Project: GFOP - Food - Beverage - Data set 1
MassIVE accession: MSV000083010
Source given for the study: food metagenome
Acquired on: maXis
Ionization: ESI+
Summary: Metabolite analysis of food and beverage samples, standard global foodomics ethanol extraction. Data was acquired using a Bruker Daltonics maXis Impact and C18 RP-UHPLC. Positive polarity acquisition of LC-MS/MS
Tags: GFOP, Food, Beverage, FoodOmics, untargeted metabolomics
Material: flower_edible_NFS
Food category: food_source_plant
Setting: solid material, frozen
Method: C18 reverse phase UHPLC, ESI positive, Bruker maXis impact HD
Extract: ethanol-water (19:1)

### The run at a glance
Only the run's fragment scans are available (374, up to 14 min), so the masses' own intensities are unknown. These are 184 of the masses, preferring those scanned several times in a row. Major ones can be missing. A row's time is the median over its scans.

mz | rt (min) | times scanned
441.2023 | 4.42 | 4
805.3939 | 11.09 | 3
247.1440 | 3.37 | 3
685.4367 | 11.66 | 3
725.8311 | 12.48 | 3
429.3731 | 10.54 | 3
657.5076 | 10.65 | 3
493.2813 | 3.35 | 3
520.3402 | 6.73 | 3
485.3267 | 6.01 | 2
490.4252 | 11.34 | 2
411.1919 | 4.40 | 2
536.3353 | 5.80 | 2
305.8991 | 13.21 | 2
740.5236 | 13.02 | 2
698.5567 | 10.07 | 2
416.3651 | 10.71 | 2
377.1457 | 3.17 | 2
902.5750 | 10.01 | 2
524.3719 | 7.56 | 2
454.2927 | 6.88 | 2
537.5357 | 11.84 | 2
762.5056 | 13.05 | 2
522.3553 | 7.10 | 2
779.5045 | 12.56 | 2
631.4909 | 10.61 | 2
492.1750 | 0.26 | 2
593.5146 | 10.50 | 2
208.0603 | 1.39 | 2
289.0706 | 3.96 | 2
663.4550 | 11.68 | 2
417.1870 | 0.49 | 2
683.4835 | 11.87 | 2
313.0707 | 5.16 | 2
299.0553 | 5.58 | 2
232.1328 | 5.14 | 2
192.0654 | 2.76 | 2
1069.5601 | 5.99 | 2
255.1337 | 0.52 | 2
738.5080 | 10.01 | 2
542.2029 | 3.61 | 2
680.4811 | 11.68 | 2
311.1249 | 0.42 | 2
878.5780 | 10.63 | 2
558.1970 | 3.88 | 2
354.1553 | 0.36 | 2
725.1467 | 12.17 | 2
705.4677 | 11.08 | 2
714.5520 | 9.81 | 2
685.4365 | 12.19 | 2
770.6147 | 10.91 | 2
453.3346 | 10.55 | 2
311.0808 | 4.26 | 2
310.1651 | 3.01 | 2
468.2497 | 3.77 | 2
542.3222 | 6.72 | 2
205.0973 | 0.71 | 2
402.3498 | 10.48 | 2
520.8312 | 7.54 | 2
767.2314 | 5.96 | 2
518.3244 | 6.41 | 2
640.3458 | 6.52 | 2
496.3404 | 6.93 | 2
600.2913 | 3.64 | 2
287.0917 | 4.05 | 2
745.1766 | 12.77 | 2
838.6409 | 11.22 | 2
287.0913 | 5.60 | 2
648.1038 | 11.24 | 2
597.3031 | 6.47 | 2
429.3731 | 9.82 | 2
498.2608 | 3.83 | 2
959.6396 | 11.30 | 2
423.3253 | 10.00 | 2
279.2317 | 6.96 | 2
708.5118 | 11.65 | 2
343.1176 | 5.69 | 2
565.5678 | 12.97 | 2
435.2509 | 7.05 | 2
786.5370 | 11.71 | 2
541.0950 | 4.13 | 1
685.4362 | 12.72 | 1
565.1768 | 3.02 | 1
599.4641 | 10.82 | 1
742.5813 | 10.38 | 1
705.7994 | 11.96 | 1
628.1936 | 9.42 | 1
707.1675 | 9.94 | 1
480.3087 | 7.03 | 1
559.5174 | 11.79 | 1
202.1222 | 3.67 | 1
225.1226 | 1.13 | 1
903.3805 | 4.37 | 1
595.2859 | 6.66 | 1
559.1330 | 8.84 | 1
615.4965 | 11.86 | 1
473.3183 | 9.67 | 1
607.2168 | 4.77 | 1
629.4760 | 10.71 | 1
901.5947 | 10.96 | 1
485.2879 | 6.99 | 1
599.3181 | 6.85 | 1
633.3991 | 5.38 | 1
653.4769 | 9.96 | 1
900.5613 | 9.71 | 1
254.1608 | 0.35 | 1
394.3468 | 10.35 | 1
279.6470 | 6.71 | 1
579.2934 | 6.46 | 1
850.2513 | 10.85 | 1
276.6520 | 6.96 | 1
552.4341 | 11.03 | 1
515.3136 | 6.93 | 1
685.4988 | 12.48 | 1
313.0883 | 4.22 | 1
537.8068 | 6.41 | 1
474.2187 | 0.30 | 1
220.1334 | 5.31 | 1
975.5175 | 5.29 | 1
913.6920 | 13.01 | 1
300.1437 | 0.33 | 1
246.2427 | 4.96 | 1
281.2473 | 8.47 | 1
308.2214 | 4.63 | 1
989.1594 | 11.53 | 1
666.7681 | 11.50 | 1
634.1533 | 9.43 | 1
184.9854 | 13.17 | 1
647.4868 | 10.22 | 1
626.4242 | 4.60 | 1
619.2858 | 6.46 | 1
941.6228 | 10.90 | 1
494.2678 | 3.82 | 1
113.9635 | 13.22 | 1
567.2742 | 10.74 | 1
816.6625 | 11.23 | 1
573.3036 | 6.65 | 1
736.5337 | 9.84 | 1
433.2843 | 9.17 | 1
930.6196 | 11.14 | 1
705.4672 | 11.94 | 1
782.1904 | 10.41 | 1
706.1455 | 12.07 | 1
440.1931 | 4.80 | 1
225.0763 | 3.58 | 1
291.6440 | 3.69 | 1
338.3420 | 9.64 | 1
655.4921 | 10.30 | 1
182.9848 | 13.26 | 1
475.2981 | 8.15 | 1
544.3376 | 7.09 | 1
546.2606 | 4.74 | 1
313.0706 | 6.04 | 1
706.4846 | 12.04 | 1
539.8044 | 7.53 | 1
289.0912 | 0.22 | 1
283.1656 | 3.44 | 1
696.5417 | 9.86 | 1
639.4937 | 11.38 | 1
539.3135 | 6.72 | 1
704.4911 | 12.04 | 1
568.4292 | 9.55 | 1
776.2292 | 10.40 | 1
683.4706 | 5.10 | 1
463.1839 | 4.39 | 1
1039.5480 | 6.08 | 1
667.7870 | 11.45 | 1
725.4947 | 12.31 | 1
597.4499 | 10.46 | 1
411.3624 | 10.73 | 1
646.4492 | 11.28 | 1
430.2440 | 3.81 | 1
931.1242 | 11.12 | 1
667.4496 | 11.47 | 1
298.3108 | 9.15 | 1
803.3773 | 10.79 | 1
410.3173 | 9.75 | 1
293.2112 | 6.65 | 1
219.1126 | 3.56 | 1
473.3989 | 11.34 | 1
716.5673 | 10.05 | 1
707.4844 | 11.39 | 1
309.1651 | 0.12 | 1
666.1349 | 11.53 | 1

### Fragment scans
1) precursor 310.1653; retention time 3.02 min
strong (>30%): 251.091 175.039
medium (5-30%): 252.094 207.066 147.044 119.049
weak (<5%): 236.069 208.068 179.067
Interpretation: Putatively Sinapine (C16H24NO5, [M]+): COc1cc(C=CC(=O)OCC[N+](C)(C)C)cc(OC)c1O. Compound class: Phenylpropanoids and polyketides > Cinnamic acids and derivatives.
Fragment ions:
251.091 C13H15O5+ from *CCOC(=O)C=Cc1cc(OC)c(O)c(OC)c1
207.066 C11H11O4+ from *C(=O)C=Cc1cc(OC)c(O)c(OC)c1
147.044 C9H7O2+ coumaroyl acylium
119.049 C8H7O+

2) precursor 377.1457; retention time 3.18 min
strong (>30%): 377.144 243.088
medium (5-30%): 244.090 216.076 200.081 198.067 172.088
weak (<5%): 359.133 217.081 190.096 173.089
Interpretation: [M+H]+, C17H20N4O6, Cc1cc2nc3c(=O)[nH]c(=O)nc-3n(CC(O)C(O)C(O)CO)c2cc1C, Riboflavin [level 2] No standard was run, so an isomer is possible. Class: Organoheterocyclic compounds / Pteridines and derivatives.
Fragment ions:
377.144 C17H21N4O6+ precursor
359.133 C17H19N4O5+ (H2O lost)
243.088 C12H11N4O2+ from *n1c2nc(=O)[nH]c(=O)c-2nc2cc(C)c(C)cc21
200.081 C11H10N3O+
198.067 C11H8N3O+
172.088 C10H10N3+

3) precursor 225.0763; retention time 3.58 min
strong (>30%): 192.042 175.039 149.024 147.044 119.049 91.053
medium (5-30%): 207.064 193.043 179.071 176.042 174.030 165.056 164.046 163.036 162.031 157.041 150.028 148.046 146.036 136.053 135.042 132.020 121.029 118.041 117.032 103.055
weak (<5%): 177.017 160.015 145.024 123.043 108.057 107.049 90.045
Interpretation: Tentative: Sinapic acid (C11H12O5, [M+H]+), C(=Cc1cc(OC)c(O)c(OC)c1)C(=O)O, or a close isomer. (Cinnamic acids and derivatives).
Fragment ions:
192.042 C10H8O4+•
177.017 C9H5O4+
175.039 C10H7O3+
164.046 C9H8O3+•
147.044 C9H7O2+ (C2H6O3 lost)
123.043 C7H7O2+
121.029 C7H5O2+
119.049 C8H7O+
118.041 C8H6O+•
107.049 C7H7O+
103.055 C8H7+
91.053 C7H7+

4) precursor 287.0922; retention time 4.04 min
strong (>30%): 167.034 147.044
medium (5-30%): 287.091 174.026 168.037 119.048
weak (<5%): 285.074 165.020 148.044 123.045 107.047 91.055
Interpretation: Sakuranetin, C16H14O5, [M+H]+, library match (level 2). SMILES COc1cc(O)c2c(c1)OC(c1ccc(O)cc1)CC2=O Regioisomers cannot be ruled out by MS2. (Phenylpropanoids and polyketides / Flavonoids).
Fragment ions:
287.091 C16H15O5+ precursor
167.034 C8H7O4+
147.044 C9H7O2+
123.045 C7H7O2+

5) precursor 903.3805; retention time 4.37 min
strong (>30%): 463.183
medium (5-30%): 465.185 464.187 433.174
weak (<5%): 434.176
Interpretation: Likely Diferuloyl putrescine, COc1cc(C=CC(=O)NCCCCNC(=O)C=Cc2ccc(O)c(OC)c2)ccc1O (C24H28N2O6, [2M+Na]+). (p = 0.87) Likely class: Cinnamic acids and derivatives. Another ion of the same compound would help confirm this.

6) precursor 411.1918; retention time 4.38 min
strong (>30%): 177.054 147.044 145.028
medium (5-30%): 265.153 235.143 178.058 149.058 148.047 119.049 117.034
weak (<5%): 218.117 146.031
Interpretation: Likely COc1cc(C=CC(=O)NCCCCNC(=O)C=Cc2ccc(O)cc2)ccc1O (C23H26N2O5, [M+H]+). (p = 0.73). Likely class: Cinnamic acids and derivatives.
Fragment ions:
265.153 C14H21N2O3+
235.143 C13H19N2O2+ from *NCCCCNC(=O)C=Cc1ccc(O)cc1
177.054 C10H9O3+ feruloyl acylium
147.044 C9H7O2+ coumaroyl acylium
145.028 C9H5O2+
119.049 C8H7O+ from *C=Cc1ccc(O)cc1
117.034 C8H5O+
Ranked candidates for C23H26N2O5 [M+H]+:
COc1cc(C=CC(=O)NCCCCNC(=O)C=Cc2ccc(O)cc2)ccc1O, p=0.73
Coumaroyl feruloylputrescine, COc1cc(C=CC(=O)N(CCCCN)C(=O)C=Cc2ccc(O)cc2)ccc1O, p=0.04
something else, p=0.23

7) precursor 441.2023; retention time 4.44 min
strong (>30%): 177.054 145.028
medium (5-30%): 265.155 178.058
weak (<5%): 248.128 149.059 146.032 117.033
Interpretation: Elutes with scan 5, and the two masses fit one molecule, C24H28N2O6, as [2M+Na]+ there and [M+H]+ here. Level 2: Diferuloyl putrescine | C24H28N2O6 | [M+H]+ | COc1cc(C=CC(=O)NCCCCNC(=O)C=Cc2ccc(O)c(OC)c2)ccc1O. Compound class: Benzenoids > Phenols.
Fragment ions:
265.155 C14H21N2O3+ from *NCCCCNC(=O)C=Cc1ccc(O)c(OC)c1
248.128 C14H18NO3+ from *CCCCNC(=O)C=Cc1ccc(O)c(OC)c1
177.054 C10H9O3+ feruloyl acylium
149.059 C9H9O2+ from *C=Cc1ccc(O)c(OC)c1
145.028 C9H5O2+
117.033 C8H5O+

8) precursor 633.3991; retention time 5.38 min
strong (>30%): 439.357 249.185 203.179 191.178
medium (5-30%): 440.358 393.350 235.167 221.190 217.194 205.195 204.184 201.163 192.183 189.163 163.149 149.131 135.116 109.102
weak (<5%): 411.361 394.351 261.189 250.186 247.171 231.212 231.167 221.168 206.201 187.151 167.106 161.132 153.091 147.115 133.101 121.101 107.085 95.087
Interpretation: [M+H]+ of C36H56O9; probably Calenduloside E, CC1(C)CCC2(C(=O)O)CCC3(C)C(=CCC4C5(C)CCC(OC6OC(C(=O)O)C(O)C(O)C6O)C(C)(C)C5CCC43C)C2C1 or a near isomer. (p = 0.79). Likely class: Prenol lipids.
Fragment ions:
439.357 C30H47O2+
393.350 C29H45+
249.185 C16H25O2+
221.190 C15H25O+
217.194 C16H25+
205.195 C15H25+
203.179 C15H23+
201.163 C15H21+
191.178 C14H23+
189.163 C14H21+
149.131 C11H17+
135.116 C10H15+
121.101 C9H13+
107.085 C8H11+

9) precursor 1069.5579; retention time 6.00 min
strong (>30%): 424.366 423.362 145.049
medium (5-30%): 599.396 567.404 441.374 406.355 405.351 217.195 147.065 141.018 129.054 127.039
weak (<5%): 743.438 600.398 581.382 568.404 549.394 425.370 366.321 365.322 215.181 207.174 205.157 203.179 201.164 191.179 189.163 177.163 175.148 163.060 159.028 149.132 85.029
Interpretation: [M+H]+ of C54H84O21; probably Soyasaponin bg, CC1=C(O)C(=O)CC(OC2CC(C)(C)CC3C4=CCC5C6(C)CCC(OC7OC(C(=O)O)C(O)C(O)C7OC7OC(CO)C(O)C(O)C7OC7OC(C)C(O)C(O)C7O)C(C)(CO)C6CCC5(C)C4(C)CCC23C)O1 or a near isomer. (p = 0.72).
Fragment ions:
599.396 C36H55O7+
441.374 C30H49O2+
423.362 C30H47O+
405.351 C30H45+
217.195 C16H25+
203.179 C15H23+
201.164 C15H21+
147.065 C6H11O4+
145.049 C6H9O4+
141.018 C6H5O4+
129.054 C6H9O3+
127.039 C6H7O3+

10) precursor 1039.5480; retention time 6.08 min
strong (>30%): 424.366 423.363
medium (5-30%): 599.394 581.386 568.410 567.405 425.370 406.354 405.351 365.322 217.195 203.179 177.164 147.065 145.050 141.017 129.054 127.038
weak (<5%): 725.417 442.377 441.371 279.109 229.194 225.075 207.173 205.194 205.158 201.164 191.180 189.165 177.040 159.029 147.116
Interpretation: [M+H]+ of C53H82O20; probably 3-Rha(1-2)Ara(1-2)GluA-22-DDMP Soyasaponenol B (NMR), CC1=C(O)C(=O)CC(OC2CC(C)(C)CC3C4=CCC5C6(C)CCC(OC7OC(C(=O)O)C(O)C(O)C7OC7OCC(O)C(O)C7OC7OC(C)C(O)C(O)C7O)C(C)(CO)C6CCC5(C)C4(C)CCC23C)O1 or a near isomer. (p = 0.80). Likely class: Organooxygen compounds.
Fragment ions:
599.394 C36H55O7+
441.371 C30H49O2+
423.363 C30H47O+
405.351 C30H45+
217.195 C16H25+
203.179 C15H23+
177.164 C13H21+
147.065 C6H11O4+
145.050 C6H9O4+
141.017 C6H5O4+
129.054 C6H9O3+
127.038 C6H7O3+

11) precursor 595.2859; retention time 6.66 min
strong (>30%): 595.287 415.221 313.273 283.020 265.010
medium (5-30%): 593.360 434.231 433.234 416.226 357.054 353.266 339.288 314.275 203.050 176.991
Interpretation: Probably LPI 16:0, C25H49O12P, as [M+Na]+. (p = 0.82).
Fragment ions:
595.287 C25H49NaO12P+ precursor
434.231 C24H34O7+•
433.234 C21H38O7P+
415.221 C19H37NaO6P+
353.266 C19H38NaO4+
339.288 C21H39O3+
313.273 C19H37O3+

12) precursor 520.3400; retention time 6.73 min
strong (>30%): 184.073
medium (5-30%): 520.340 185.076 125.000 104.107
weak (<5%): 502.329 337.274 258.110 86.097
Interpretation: lysophosphatidylcholine; LPC 18:2; C26H50NO7P; [M+H]+. Double-bond position and branching are not determined.
Fragment ions:
520.340 C26H51NO7P+ precursor
502.329 C26H49NO6P+ (H2O lost)
184.073 C5H15NO4P+
125.000 C2H6O4P+
104.107 C5H14NO+

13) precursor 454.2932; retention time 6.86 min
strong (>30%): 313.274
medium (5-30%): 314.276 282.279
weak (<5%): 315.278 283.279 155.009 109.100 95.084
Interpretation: Lipid: LPE 16:0 (C21H44NO7P, [M+H]+). The spectrum gives chain length, not branching or attachment site.
Fragment ions:
313.274 C19H37O3+
282.279 C18H36NO+

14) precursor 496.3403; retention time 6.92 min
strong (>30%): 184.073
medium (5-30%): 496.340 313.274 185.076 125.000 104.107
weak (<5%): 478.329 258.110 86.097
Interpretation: LPC 16:0, C24H50NO7P, [M+H]+; lysophosphatidylcholine by its class-specific fragments.
Fragment ions:
496.340 C24H51NO7P+ precursor
313.274 C19H37O3+
184.073 C5H15NO4P+
125.000 C2H6O4P+
104.107 C5H14NO+

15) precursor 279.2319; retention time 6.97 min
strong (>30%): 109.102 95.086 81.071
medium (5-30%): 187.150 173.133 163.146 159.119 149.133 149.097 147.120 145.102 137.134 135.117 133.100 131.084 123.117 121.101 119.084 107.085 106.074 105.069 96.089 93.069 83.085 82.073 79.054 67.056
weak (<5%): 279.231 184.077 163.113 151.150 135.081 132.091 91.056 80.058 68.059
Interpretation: Probably FA 18:3, C18H30O2, as [M+H]+. (p = 0.81).
Fragment ions:
279.231 C18H31O2+ precursor
149.133 C11H17+
149.097 C10H13O+
135.117 C10H15+
133.100 C10H13+
123.117 C9H15+
121.101 C9H13+
109.102 C8H13+
107.085 C8H11+
95.086 C7H11+
93.069 C7H9+
83.085 C6H11+
81.071 C6H9+
79.054 C6H7+

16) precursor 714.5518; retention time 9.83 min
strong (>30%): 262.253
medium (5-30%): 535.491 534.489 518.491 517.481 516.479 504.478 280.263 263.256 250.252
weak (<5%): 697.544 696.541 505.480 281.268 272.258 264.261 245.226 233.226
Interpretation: Tentatively the lipid HexCer 34:2;O3 (C40H75NO9, [M+H]+). (p = 0.53).
Fragment ions:
696.541 C40H74NO8+ (H2O lost)
534.489 C34H64NO3+
518.491 C34H64NO2+
516.479 C34H62NO2+
504.478 C33H62NO2+
280.263 C18H34NO+
272.258 C16H34NO2+
262.253 C18H32N+
250.252 C17H32N+

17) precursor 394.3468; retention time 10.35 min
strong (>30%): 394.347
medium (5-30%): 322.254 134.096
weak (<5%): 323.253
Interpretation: Tentatively DODPA, CC(C)(C)CC(C)(C)c1ccc(Nc2ccc(C(C)(C)CC(C)(C)C)cc2)cc1 (C28H43N, [M+H]+). (p = 0.56). Likely class: Benzene and substituted derivatives.
Fragment ions:
394.347 C28H44N+ precursor
322.254 C23H32N+ (C5H12 lost)
134.096 C9H12N+
Ranked candidates for C28H43N [M+H]+:
DODPA, CC(C)(C)CC(C)(C)c1ccc(Nc2ccc(C(C)(C)CC(C)(C)C)cc2)cc1, p=0.56
CCC(C)(C)C(C)(C)c1ccc(Nc2ccc(C(C)(C)C(C)(C)CC)cc2)cc1, p=0.05
CCCCCC(C)(C)c1ccc(Nc2ccc(C(C)(C)CCCCC)cc2)cc1, p=0.03
something else, p=0.36

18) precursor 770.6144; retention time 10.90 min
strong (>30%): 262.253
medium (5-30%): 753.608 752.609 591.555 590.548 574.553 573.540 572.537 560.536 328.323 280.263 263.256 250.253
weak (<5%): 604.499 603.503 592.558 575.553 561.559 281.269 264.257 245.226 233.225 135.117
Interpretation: Lipid HexCer 38:2;O3 (C44H83NO9, [M+H]+); chains and positions are not fixed. (p = 0.99).
Fragment ions:
590.548 C38H72NO3+
574.553 C38H72NO2+
280.263 C18H34NO+
262.253 C18H32N+
250.253 C17H32N+
233.225 C17H29+

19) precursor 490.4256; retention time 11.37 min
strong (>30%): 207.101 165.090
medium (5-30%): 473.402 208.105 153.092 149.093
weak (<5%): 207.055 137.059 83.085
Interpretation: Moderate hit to alpha-TOCHOPHERYL ACETATE, CC(=O)Oc1c(C)c(C)c2c(c1C)CCC(C)(CCCC(C)CCCC(C)CCCC(C)C)O2; C31H52O3 as [M+NH4]+. The formula is firmer than the structure. Chain, branch and double-bond positions are not determined. (Prenol lipids).
Fragment ions:
207.101 C12H15O3+
165.090 C10H13O2+
83.085 C6H11+

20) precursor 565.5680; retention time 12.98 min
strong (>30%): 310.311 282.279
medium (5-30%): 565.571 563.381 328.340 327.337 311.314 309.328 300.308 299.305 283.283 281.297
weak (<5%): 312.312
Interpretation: Tentatively N-[2-(hexadecanoylamino)ethyl]octadecanamide, CCCCCCCCCCCCCCCCCC(=O)NCCNC(=O)CCCCCCCCCCCCCCC or a related isomer (C36H72N2O2, [M+H]+). (p = 0.64). Likely class: Fatty Acyls.
Fragment ions:
565.571 C36H73N2O2+ precursor
327.337 C20H43N2O+
310.311 C20H40NO+
299.305 C18H39N2O+
282.279 C18H36NO+

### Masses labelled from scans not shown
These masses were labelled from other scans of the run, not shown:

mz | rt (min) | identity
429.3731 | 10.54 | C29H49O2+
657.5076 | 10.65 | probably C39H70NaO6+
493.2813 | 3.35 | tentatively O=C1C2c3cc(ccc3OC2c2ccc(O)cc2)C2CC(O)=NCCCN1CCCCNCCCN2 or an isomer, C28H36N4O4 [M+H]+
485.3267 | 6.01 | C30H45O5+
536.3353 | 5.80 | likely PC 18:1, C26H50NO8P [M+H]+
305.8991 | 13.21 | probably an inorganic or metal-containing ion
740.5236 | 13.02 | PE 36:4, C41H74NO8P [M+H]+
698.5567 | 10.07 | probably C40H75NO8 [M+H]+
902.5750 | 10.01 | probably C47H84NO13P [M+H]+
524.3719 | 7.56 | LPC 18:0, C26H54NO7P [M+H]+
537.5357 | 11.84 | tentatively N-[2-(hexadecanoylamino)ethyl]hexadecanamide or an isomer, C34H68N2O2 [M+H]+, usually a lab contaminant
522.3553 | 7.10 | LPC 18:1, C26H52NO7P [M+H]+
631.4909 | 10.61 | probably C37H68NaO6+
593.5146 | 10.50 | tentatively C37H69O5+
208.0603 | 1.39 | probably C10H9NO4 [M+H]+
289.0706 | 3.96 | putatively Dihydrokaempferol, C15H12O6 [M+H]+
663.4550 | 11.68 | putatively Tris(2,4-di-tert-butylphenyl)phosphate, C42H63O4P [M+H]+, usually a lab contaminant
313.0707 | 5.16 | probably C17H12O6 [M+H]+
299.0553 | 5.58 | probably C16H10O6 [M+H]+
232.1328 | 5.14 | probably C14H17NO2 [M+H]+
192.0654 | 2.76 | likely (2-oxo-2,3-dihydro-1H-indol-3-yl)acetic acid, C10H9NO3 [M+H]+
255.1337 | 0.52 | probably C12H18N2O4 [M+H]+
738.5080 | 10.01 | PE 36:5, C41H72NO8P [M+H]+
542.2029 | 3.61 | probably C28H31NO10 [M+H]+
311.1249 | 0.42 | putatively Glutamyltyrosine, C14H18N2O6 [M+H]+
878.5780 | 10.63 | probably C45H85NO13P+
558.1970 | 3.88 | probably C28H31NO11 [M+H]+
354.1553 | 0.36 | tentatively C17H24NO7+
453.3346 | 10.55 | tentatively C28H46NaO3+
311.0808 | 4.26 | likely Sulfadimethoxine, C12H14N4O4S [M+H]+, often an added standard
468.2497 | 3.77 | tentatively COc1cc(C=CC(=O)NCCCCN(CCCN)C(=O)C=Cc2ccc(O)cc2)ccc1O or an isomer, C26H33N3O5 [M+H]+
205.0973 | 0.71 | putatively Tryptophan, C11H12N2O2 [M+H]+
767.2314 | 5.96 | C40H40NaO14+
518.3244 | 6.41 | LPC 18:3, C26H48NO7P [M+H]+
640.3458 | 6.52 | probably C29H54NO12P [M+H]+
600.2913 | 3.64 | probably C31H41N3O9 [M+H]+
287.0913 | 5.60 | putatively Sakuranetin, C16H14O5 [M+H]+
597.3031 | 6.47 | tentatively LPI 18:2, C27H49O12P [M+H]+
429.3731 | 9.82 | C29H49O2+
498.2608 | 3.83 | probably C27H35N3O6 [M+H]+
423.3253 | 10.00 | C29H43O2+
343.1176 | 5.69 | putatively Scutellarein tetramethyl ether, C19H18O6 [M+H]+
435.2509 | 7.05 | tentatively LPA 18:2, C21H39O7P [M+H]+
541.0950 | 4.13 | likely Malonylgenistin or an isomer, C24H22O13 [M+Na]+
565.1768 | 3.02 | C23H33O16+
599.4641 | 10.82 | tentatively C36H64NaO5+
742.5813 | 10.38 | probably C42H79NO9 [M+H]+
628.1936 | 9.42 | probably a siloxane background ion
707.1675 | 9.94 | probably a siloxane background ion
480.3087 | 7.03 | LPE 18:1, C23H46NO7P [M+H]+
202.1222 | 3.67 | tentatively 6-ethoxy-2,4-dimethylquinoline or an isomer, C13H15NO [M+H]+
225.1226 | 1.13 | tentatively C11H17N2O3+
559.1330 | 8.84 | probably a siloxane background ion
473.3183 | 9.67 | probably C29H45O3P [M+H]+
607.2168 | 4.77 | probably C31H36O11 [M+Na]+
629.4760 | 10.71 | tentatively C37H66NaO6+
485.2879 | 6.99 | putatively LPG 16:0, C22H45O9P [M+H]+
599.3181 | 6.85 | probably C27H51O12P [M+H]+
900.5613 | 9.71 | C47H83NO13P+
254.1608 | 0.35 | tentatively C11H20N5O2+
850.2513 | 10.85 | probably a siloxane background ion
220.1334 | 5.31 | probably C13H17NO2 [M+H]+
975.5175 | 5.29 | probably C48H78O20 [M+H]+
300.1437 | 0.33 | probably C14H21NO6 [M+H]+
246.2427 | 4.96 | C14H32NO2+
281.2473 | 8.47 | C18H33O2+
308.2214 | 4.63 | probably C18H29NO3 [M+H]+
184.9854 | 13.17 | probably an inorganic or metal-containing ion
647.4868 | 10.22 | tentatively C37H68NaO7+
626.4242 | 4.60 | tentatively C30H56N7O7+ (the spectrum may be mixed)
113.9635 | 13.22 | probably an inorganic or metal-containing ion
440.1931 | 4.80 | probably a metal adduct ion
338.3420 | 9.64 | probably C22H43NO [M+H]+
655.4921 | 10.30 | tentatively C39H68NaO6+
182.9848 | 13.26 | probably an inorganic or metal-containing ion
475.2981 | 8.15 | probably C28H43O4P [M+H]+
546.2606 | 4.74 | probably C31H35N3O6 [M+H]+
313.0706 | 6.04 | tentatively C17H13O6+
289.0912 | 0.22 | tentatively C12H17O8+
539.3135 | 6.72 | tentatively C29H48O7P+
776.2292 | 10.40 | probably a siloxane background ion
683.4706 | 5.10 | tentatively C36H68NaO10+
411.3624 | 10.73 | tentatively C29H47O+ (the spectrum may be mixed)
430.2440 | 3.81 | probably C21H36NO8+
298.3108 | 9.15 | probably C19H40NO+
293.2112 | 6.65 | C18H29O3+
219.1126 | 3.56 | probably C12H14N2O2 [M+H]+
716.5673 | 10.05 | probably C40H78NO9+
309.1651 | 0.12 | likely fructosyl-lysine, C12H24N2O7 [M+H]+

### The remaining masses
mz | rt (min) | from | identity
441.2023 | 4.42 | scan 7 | putatively Diferuloyl putrescine, C24H28N2O6 [M+H]+
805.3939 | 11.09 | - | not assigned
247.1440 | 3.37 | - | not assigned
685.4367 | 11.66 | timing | probably [M+Na]+ of the molecule that gives 663.4550 (putatively Tris(2,4-di-tert-butylphenyl)phosphate), usually a lab contaminant
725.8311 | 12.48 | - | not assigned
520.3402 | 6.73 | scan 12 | LPC 18:2, C26H50NO7P [M+H]+
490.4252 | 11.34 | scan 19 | tentatively alpha-TOCHOPHERYL ACETATE or an isomer, C31H52O3 [M+NH4]+
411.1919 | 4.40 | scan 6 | likely COc1cc(C=CC(=O)NCCCCNC(=O)C=Cc2ccc(O)cc2)ccc1O, C23H26N2O5 [M+H]+
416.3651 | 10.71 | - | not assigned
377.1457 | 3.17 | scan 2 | putatively Riboflavin, C17H20N4O6 [M+H]+
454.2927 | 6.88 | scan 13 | LPE 16:0, C21H44NO7P [M+H]+
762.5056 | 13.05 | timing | probably [M+Na]+ of the molecule that gives 740.5236 (PE 36:4)
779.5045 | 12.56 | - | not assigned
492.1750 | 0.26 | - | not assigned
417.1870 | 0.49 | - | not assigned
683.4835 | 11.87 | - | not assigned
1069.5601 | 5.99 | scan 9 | likely Soyasaponin bg or an isomer, C54H84O21 [M+H]+
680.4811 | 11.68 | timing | probably [M+NH4]+ of the molecule that gives 663.4550 (putatively Tris(2,4-di-tert-butylphenyl)phosphate), usually a lab contaminant
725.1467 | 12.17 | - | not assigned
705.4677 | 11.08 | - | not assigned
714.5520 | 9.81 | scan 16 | tentatively HexCer 34:2;O3, C40H75NO9 [M+H]+
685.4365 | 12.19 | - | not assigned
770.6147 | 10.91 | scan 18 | HexCer 38:2;O3, C44H83NO9 [M+H]+
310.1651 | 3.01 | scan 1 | putatively Sinapine, C16H24NO5 [M]+
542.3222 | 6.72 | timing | probably [M+Na]+ of the molecule that gives 520.3402 (LPC 18:2)
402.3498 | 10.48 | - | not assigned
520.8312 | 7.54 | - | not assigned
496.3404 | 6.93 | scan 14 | LPC 16:0, C24H50NO7P [M+H]+
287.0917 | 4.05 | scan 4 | putatively Sakuranetin, C16H14O5 [M+H]+
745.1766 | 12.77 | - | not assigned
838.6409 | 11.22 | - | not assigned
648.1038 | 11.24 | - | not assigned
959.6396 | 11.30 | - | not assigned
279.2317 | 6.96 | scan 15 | likely FA 18:3, C18H30O2 [M+H]+
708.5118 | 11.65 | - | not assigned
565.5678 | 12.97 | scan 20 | tentatively N-[2-(hexadecanoylamino)ethyl]octadecanamide or an isomer, C36H72N2O2 [M+H]+, usually a lab contaminant
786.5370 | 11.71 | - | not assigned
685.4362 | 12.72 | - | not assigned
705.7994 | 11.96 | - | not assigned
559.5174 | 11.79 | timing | probably [M+Na]+ of the molecule that gives 537.5357 (tentatively N-[2-(hexadecanoylamino)ethyl]hexadecanamide or an isomer), usually a lab contaminant
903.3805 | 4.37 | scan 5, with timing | probably [2M+Na]+ of the molecule that gives 441.2023 (putatively Diferuloyl putrescine)
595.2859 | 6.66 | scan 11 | likely LPI 16:0, C25H49O12P [M+Na]+
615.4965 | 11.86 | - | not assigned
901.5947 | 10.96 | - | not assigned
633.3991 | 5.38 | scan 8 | likely Calenduloside E or an isomer, C36H56O9 [M+H]+
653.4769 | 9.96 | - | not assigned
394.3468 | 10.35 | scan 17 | tentatively DODPA, C28H43N [M+H]+, usually a lab contaminant
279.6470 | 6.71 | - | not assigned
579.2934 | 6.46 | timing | probably [M+H-H2O]+ of the molecule that gives 597.3031 (tentatively LPI 18:2)
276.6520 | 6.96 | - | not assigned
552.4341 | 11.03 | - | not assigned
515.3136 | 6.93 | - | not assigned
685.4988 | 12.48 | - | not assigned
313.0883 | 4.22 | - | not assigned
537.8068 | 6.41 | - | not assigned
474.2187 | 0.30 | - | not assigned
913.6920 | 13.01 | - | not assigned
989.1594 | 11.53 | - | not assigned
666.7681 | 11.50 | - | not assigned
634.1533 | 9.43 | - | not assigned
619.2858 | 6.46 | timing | probably [M+Na]+ of the molecule that gives 597.3031 (tentatively LPI 18:2)
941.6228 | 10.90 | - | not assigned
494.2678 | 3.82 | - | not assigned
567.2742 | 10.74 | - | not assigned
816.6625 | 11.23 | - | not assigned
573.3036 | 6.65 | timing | probably [M+H]+ of the molecule that gives 595.2859 (likely LPI 16:0)
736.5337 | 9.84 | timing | probably [M+Na]+ of the molecule that gives 714.5520 (tentatively HexCer 34:2;O3)
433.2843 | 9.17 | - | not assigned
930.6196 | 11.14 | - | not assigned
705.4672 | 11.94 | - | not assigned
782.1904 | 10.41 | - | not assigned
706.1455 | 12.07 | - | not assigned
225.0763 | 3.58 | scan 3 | tentatively Sinapic acid or an isomer, C11H12O5 [M+H]+
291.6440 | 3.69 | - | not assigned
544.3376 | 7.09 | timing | probably [M+Na]+ of the molecule that gives 522.3553 (LPC 18:1)
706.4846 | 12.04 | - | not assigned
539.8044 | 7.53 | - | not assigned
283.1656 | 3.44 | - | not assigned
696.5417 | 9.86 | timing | probably [M+H-H2O]+ of the molecule that gives 714.5520 (tentatively HexCer 34:2;O3)
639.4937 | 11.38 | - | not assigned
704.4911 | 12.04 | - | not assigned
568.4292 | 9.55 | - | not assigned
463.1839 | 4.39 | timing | probably [M+Na]+ of the molecule that gives 441.2023 (putatively Diferuloyl putrescine)
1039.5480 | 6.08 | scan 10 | likely 3-Rha(1-2)Ara(1-2)GluA-22-DDMP Soyasaponenol B (NMR) or an isomer, C53H82O20 [M+H]+
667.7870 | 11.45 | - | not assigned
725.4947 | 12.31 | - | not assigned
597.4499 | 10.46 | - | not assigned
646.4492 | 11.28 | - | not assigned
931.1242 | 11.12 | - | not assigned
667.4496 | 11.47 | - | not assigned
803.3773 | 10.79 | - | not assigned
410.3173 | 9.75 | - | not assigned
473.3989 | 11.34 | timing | probably [M+H]+ of the molecule that gives 490.4252 (tentatively alpha-TOCHOPHERYL ACETATE or an isomer)
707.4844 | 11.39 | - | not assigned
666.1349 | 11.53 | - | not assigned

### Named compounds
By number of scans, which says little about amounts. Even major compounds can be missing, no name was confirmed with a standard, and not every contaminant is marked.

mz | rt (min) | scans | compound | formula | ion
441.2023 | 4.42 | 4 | putatively Diferuloyl putrescine | C24H28N2O6 | [M+H]+
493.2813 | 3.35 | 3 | tentatively O=C1C2c3cc(ccc3OC2c2ccc(O)cc2)C2CC(O)=NCCCN1CCCCNCCCN2 or an isomer | C28H36N4O4 | [M+H]+
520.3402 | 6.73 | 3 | LPC 18:2 | C26H50NO7P | [M+H]+
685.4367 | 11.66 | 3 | putatively Tris(2,4-di-tert-butylphenyl)phosphate, usually a lab contaminant | C42H63O4P | probably [M+Na]+
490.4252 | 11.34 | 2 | tentatively alpha-TOCHOPHERYL ACETATE or an isomer | C31H52O3 | [M+NH4]+
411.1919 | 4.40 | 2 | likely COc1cc(C=CC(=O)NCCCCNC(=O)C=Cc2ccc(O)cc2)ccc1O | C23H26N2O5 | [M+H]+
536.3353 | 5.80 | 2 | likely PC 18:1 | C26H50NO8P | [M+H]+
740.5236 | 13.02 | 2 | PE 36:4 | C41H74NO8P | [M+H]+
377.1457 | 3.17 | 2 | putatively Riboflavin | C17H20N4O6 | [M+H]+
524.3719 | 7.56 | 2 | LPC 18:0 | C26H54NO7P | [M+H]+
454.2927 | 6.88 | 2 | LPE 16:0 | C21H44NO7P | [M+H]+
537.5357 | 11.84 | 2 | tentatively N-[2-(hexadecanoylamino)ethyl]hexadecanamide or an isomer, usually a lab contaminant | C34H68N2O2 | [M+H]+
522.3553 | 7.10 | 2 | LPC 18:1 | C26H52NO7P | [M+H]+
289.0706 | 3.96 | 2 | putatively Dihydrokaempferol | C15H12O6 | [M+H]+
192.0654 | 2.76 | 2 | likely (2-oxo-2,3-dihydro-1H-indol-3-yl)acetic acid | C10H9NO3 | [M+H]+
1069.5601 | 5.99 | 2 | likely Soyasaponin bg or an isomer | C54H84O21 | [M+H]+
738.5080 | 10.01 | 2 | PE 36:5 | C41H72NO8P | [M+H]+
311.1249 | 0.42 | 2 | putatively Glutamyltyrosine | C14H18N2O6 | [M+H]+
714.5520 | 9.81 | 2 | tentatively HexCer 34:2;O3 | C40H75NO9 | [M+H]+
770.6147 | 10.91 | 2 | HexCer 38:2;O3 | C44H83NO9 | [M+H]+
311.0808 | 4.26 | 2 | likely Sulfadimethoxine, often an added standard | C12H14N4O4S | [M+H]+
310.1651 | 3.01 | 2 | putatively Sinapine | C16H24NO5 | [M]+
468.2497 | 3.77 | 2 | tentatively COc1cc(C=CC(=O)NCCCCN(CCCN)C(=O)C=Cc2ccc(O)cc2)ccc1O or an isomer | C26H33N3O5 | [M+H]+
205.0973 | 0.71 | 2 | putatively Tryptophan | C11H12N2O2 | [M+H]+
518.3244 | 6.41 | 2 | LPC 18:3 | C26H48NO7P | [M+H]+
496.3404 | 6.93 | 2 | LPC 16:0 | C24H50NO7P | [M+H]+
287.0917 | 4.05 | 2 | putatively Sakuranetin | C16H14O5 | [M+H]+
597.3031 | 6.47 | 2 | tentatively LPI 18:2 | C27H49O12P | [M+H]+
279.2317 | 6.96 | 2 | likely FA 18:3 | C18H30O2 | [M+H]+
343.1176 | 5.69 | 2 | putatively Scutellarein tetramethyl ether | C19H18O6 | [M+H]+
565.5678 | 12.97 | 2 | tentatively N-[2-(hexadecanoylamino)ethyl]octadecanamide or an isomer, usually a lab contaminant | C36H72N2O2 | [M+H]+
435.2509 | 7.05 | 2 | tentatively LPA 18:2 | C21H39O7P | [M+H]+
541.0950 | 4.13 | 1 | likely Malonylgenistin or an isomer | C24H22O13 | [M+Na]+
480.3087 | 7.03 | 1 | LPE 18:1 | C23H46NO7P | [M+H]+
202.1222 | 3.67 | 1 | tentatively 6-ethoxy-2,4-dimethylquinoline or an isomer | C13H15NO | [M+H]+
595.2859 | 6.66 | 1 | likely LPI 16:0 | C25H49O12P | [M+Na]+
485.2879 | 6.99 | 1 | putatively LPG 16:0 | C22H45O9P | [M+H]+
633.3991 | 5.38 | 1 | likely Calenduloside E or an isomer | C36H56O9 | [M+H]+
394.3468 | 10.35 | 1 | tentatively DODPA, usually a lab contaminant | C28H43N | [M+H]+
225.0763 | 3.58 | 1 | tentatively Sinapic acid or an isomer | C11H12O5 | [M+H]+
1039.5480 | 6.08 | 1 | likely 3-Rha(1-2)Ara(1-2)GluA-22-DDMP Soyasaponenol B (NMR) or an isomer | C53H82O20 | [M+H]+
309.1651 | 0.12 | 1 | likely fructosyl-lysine | C12H24N2O7 | [M+H]+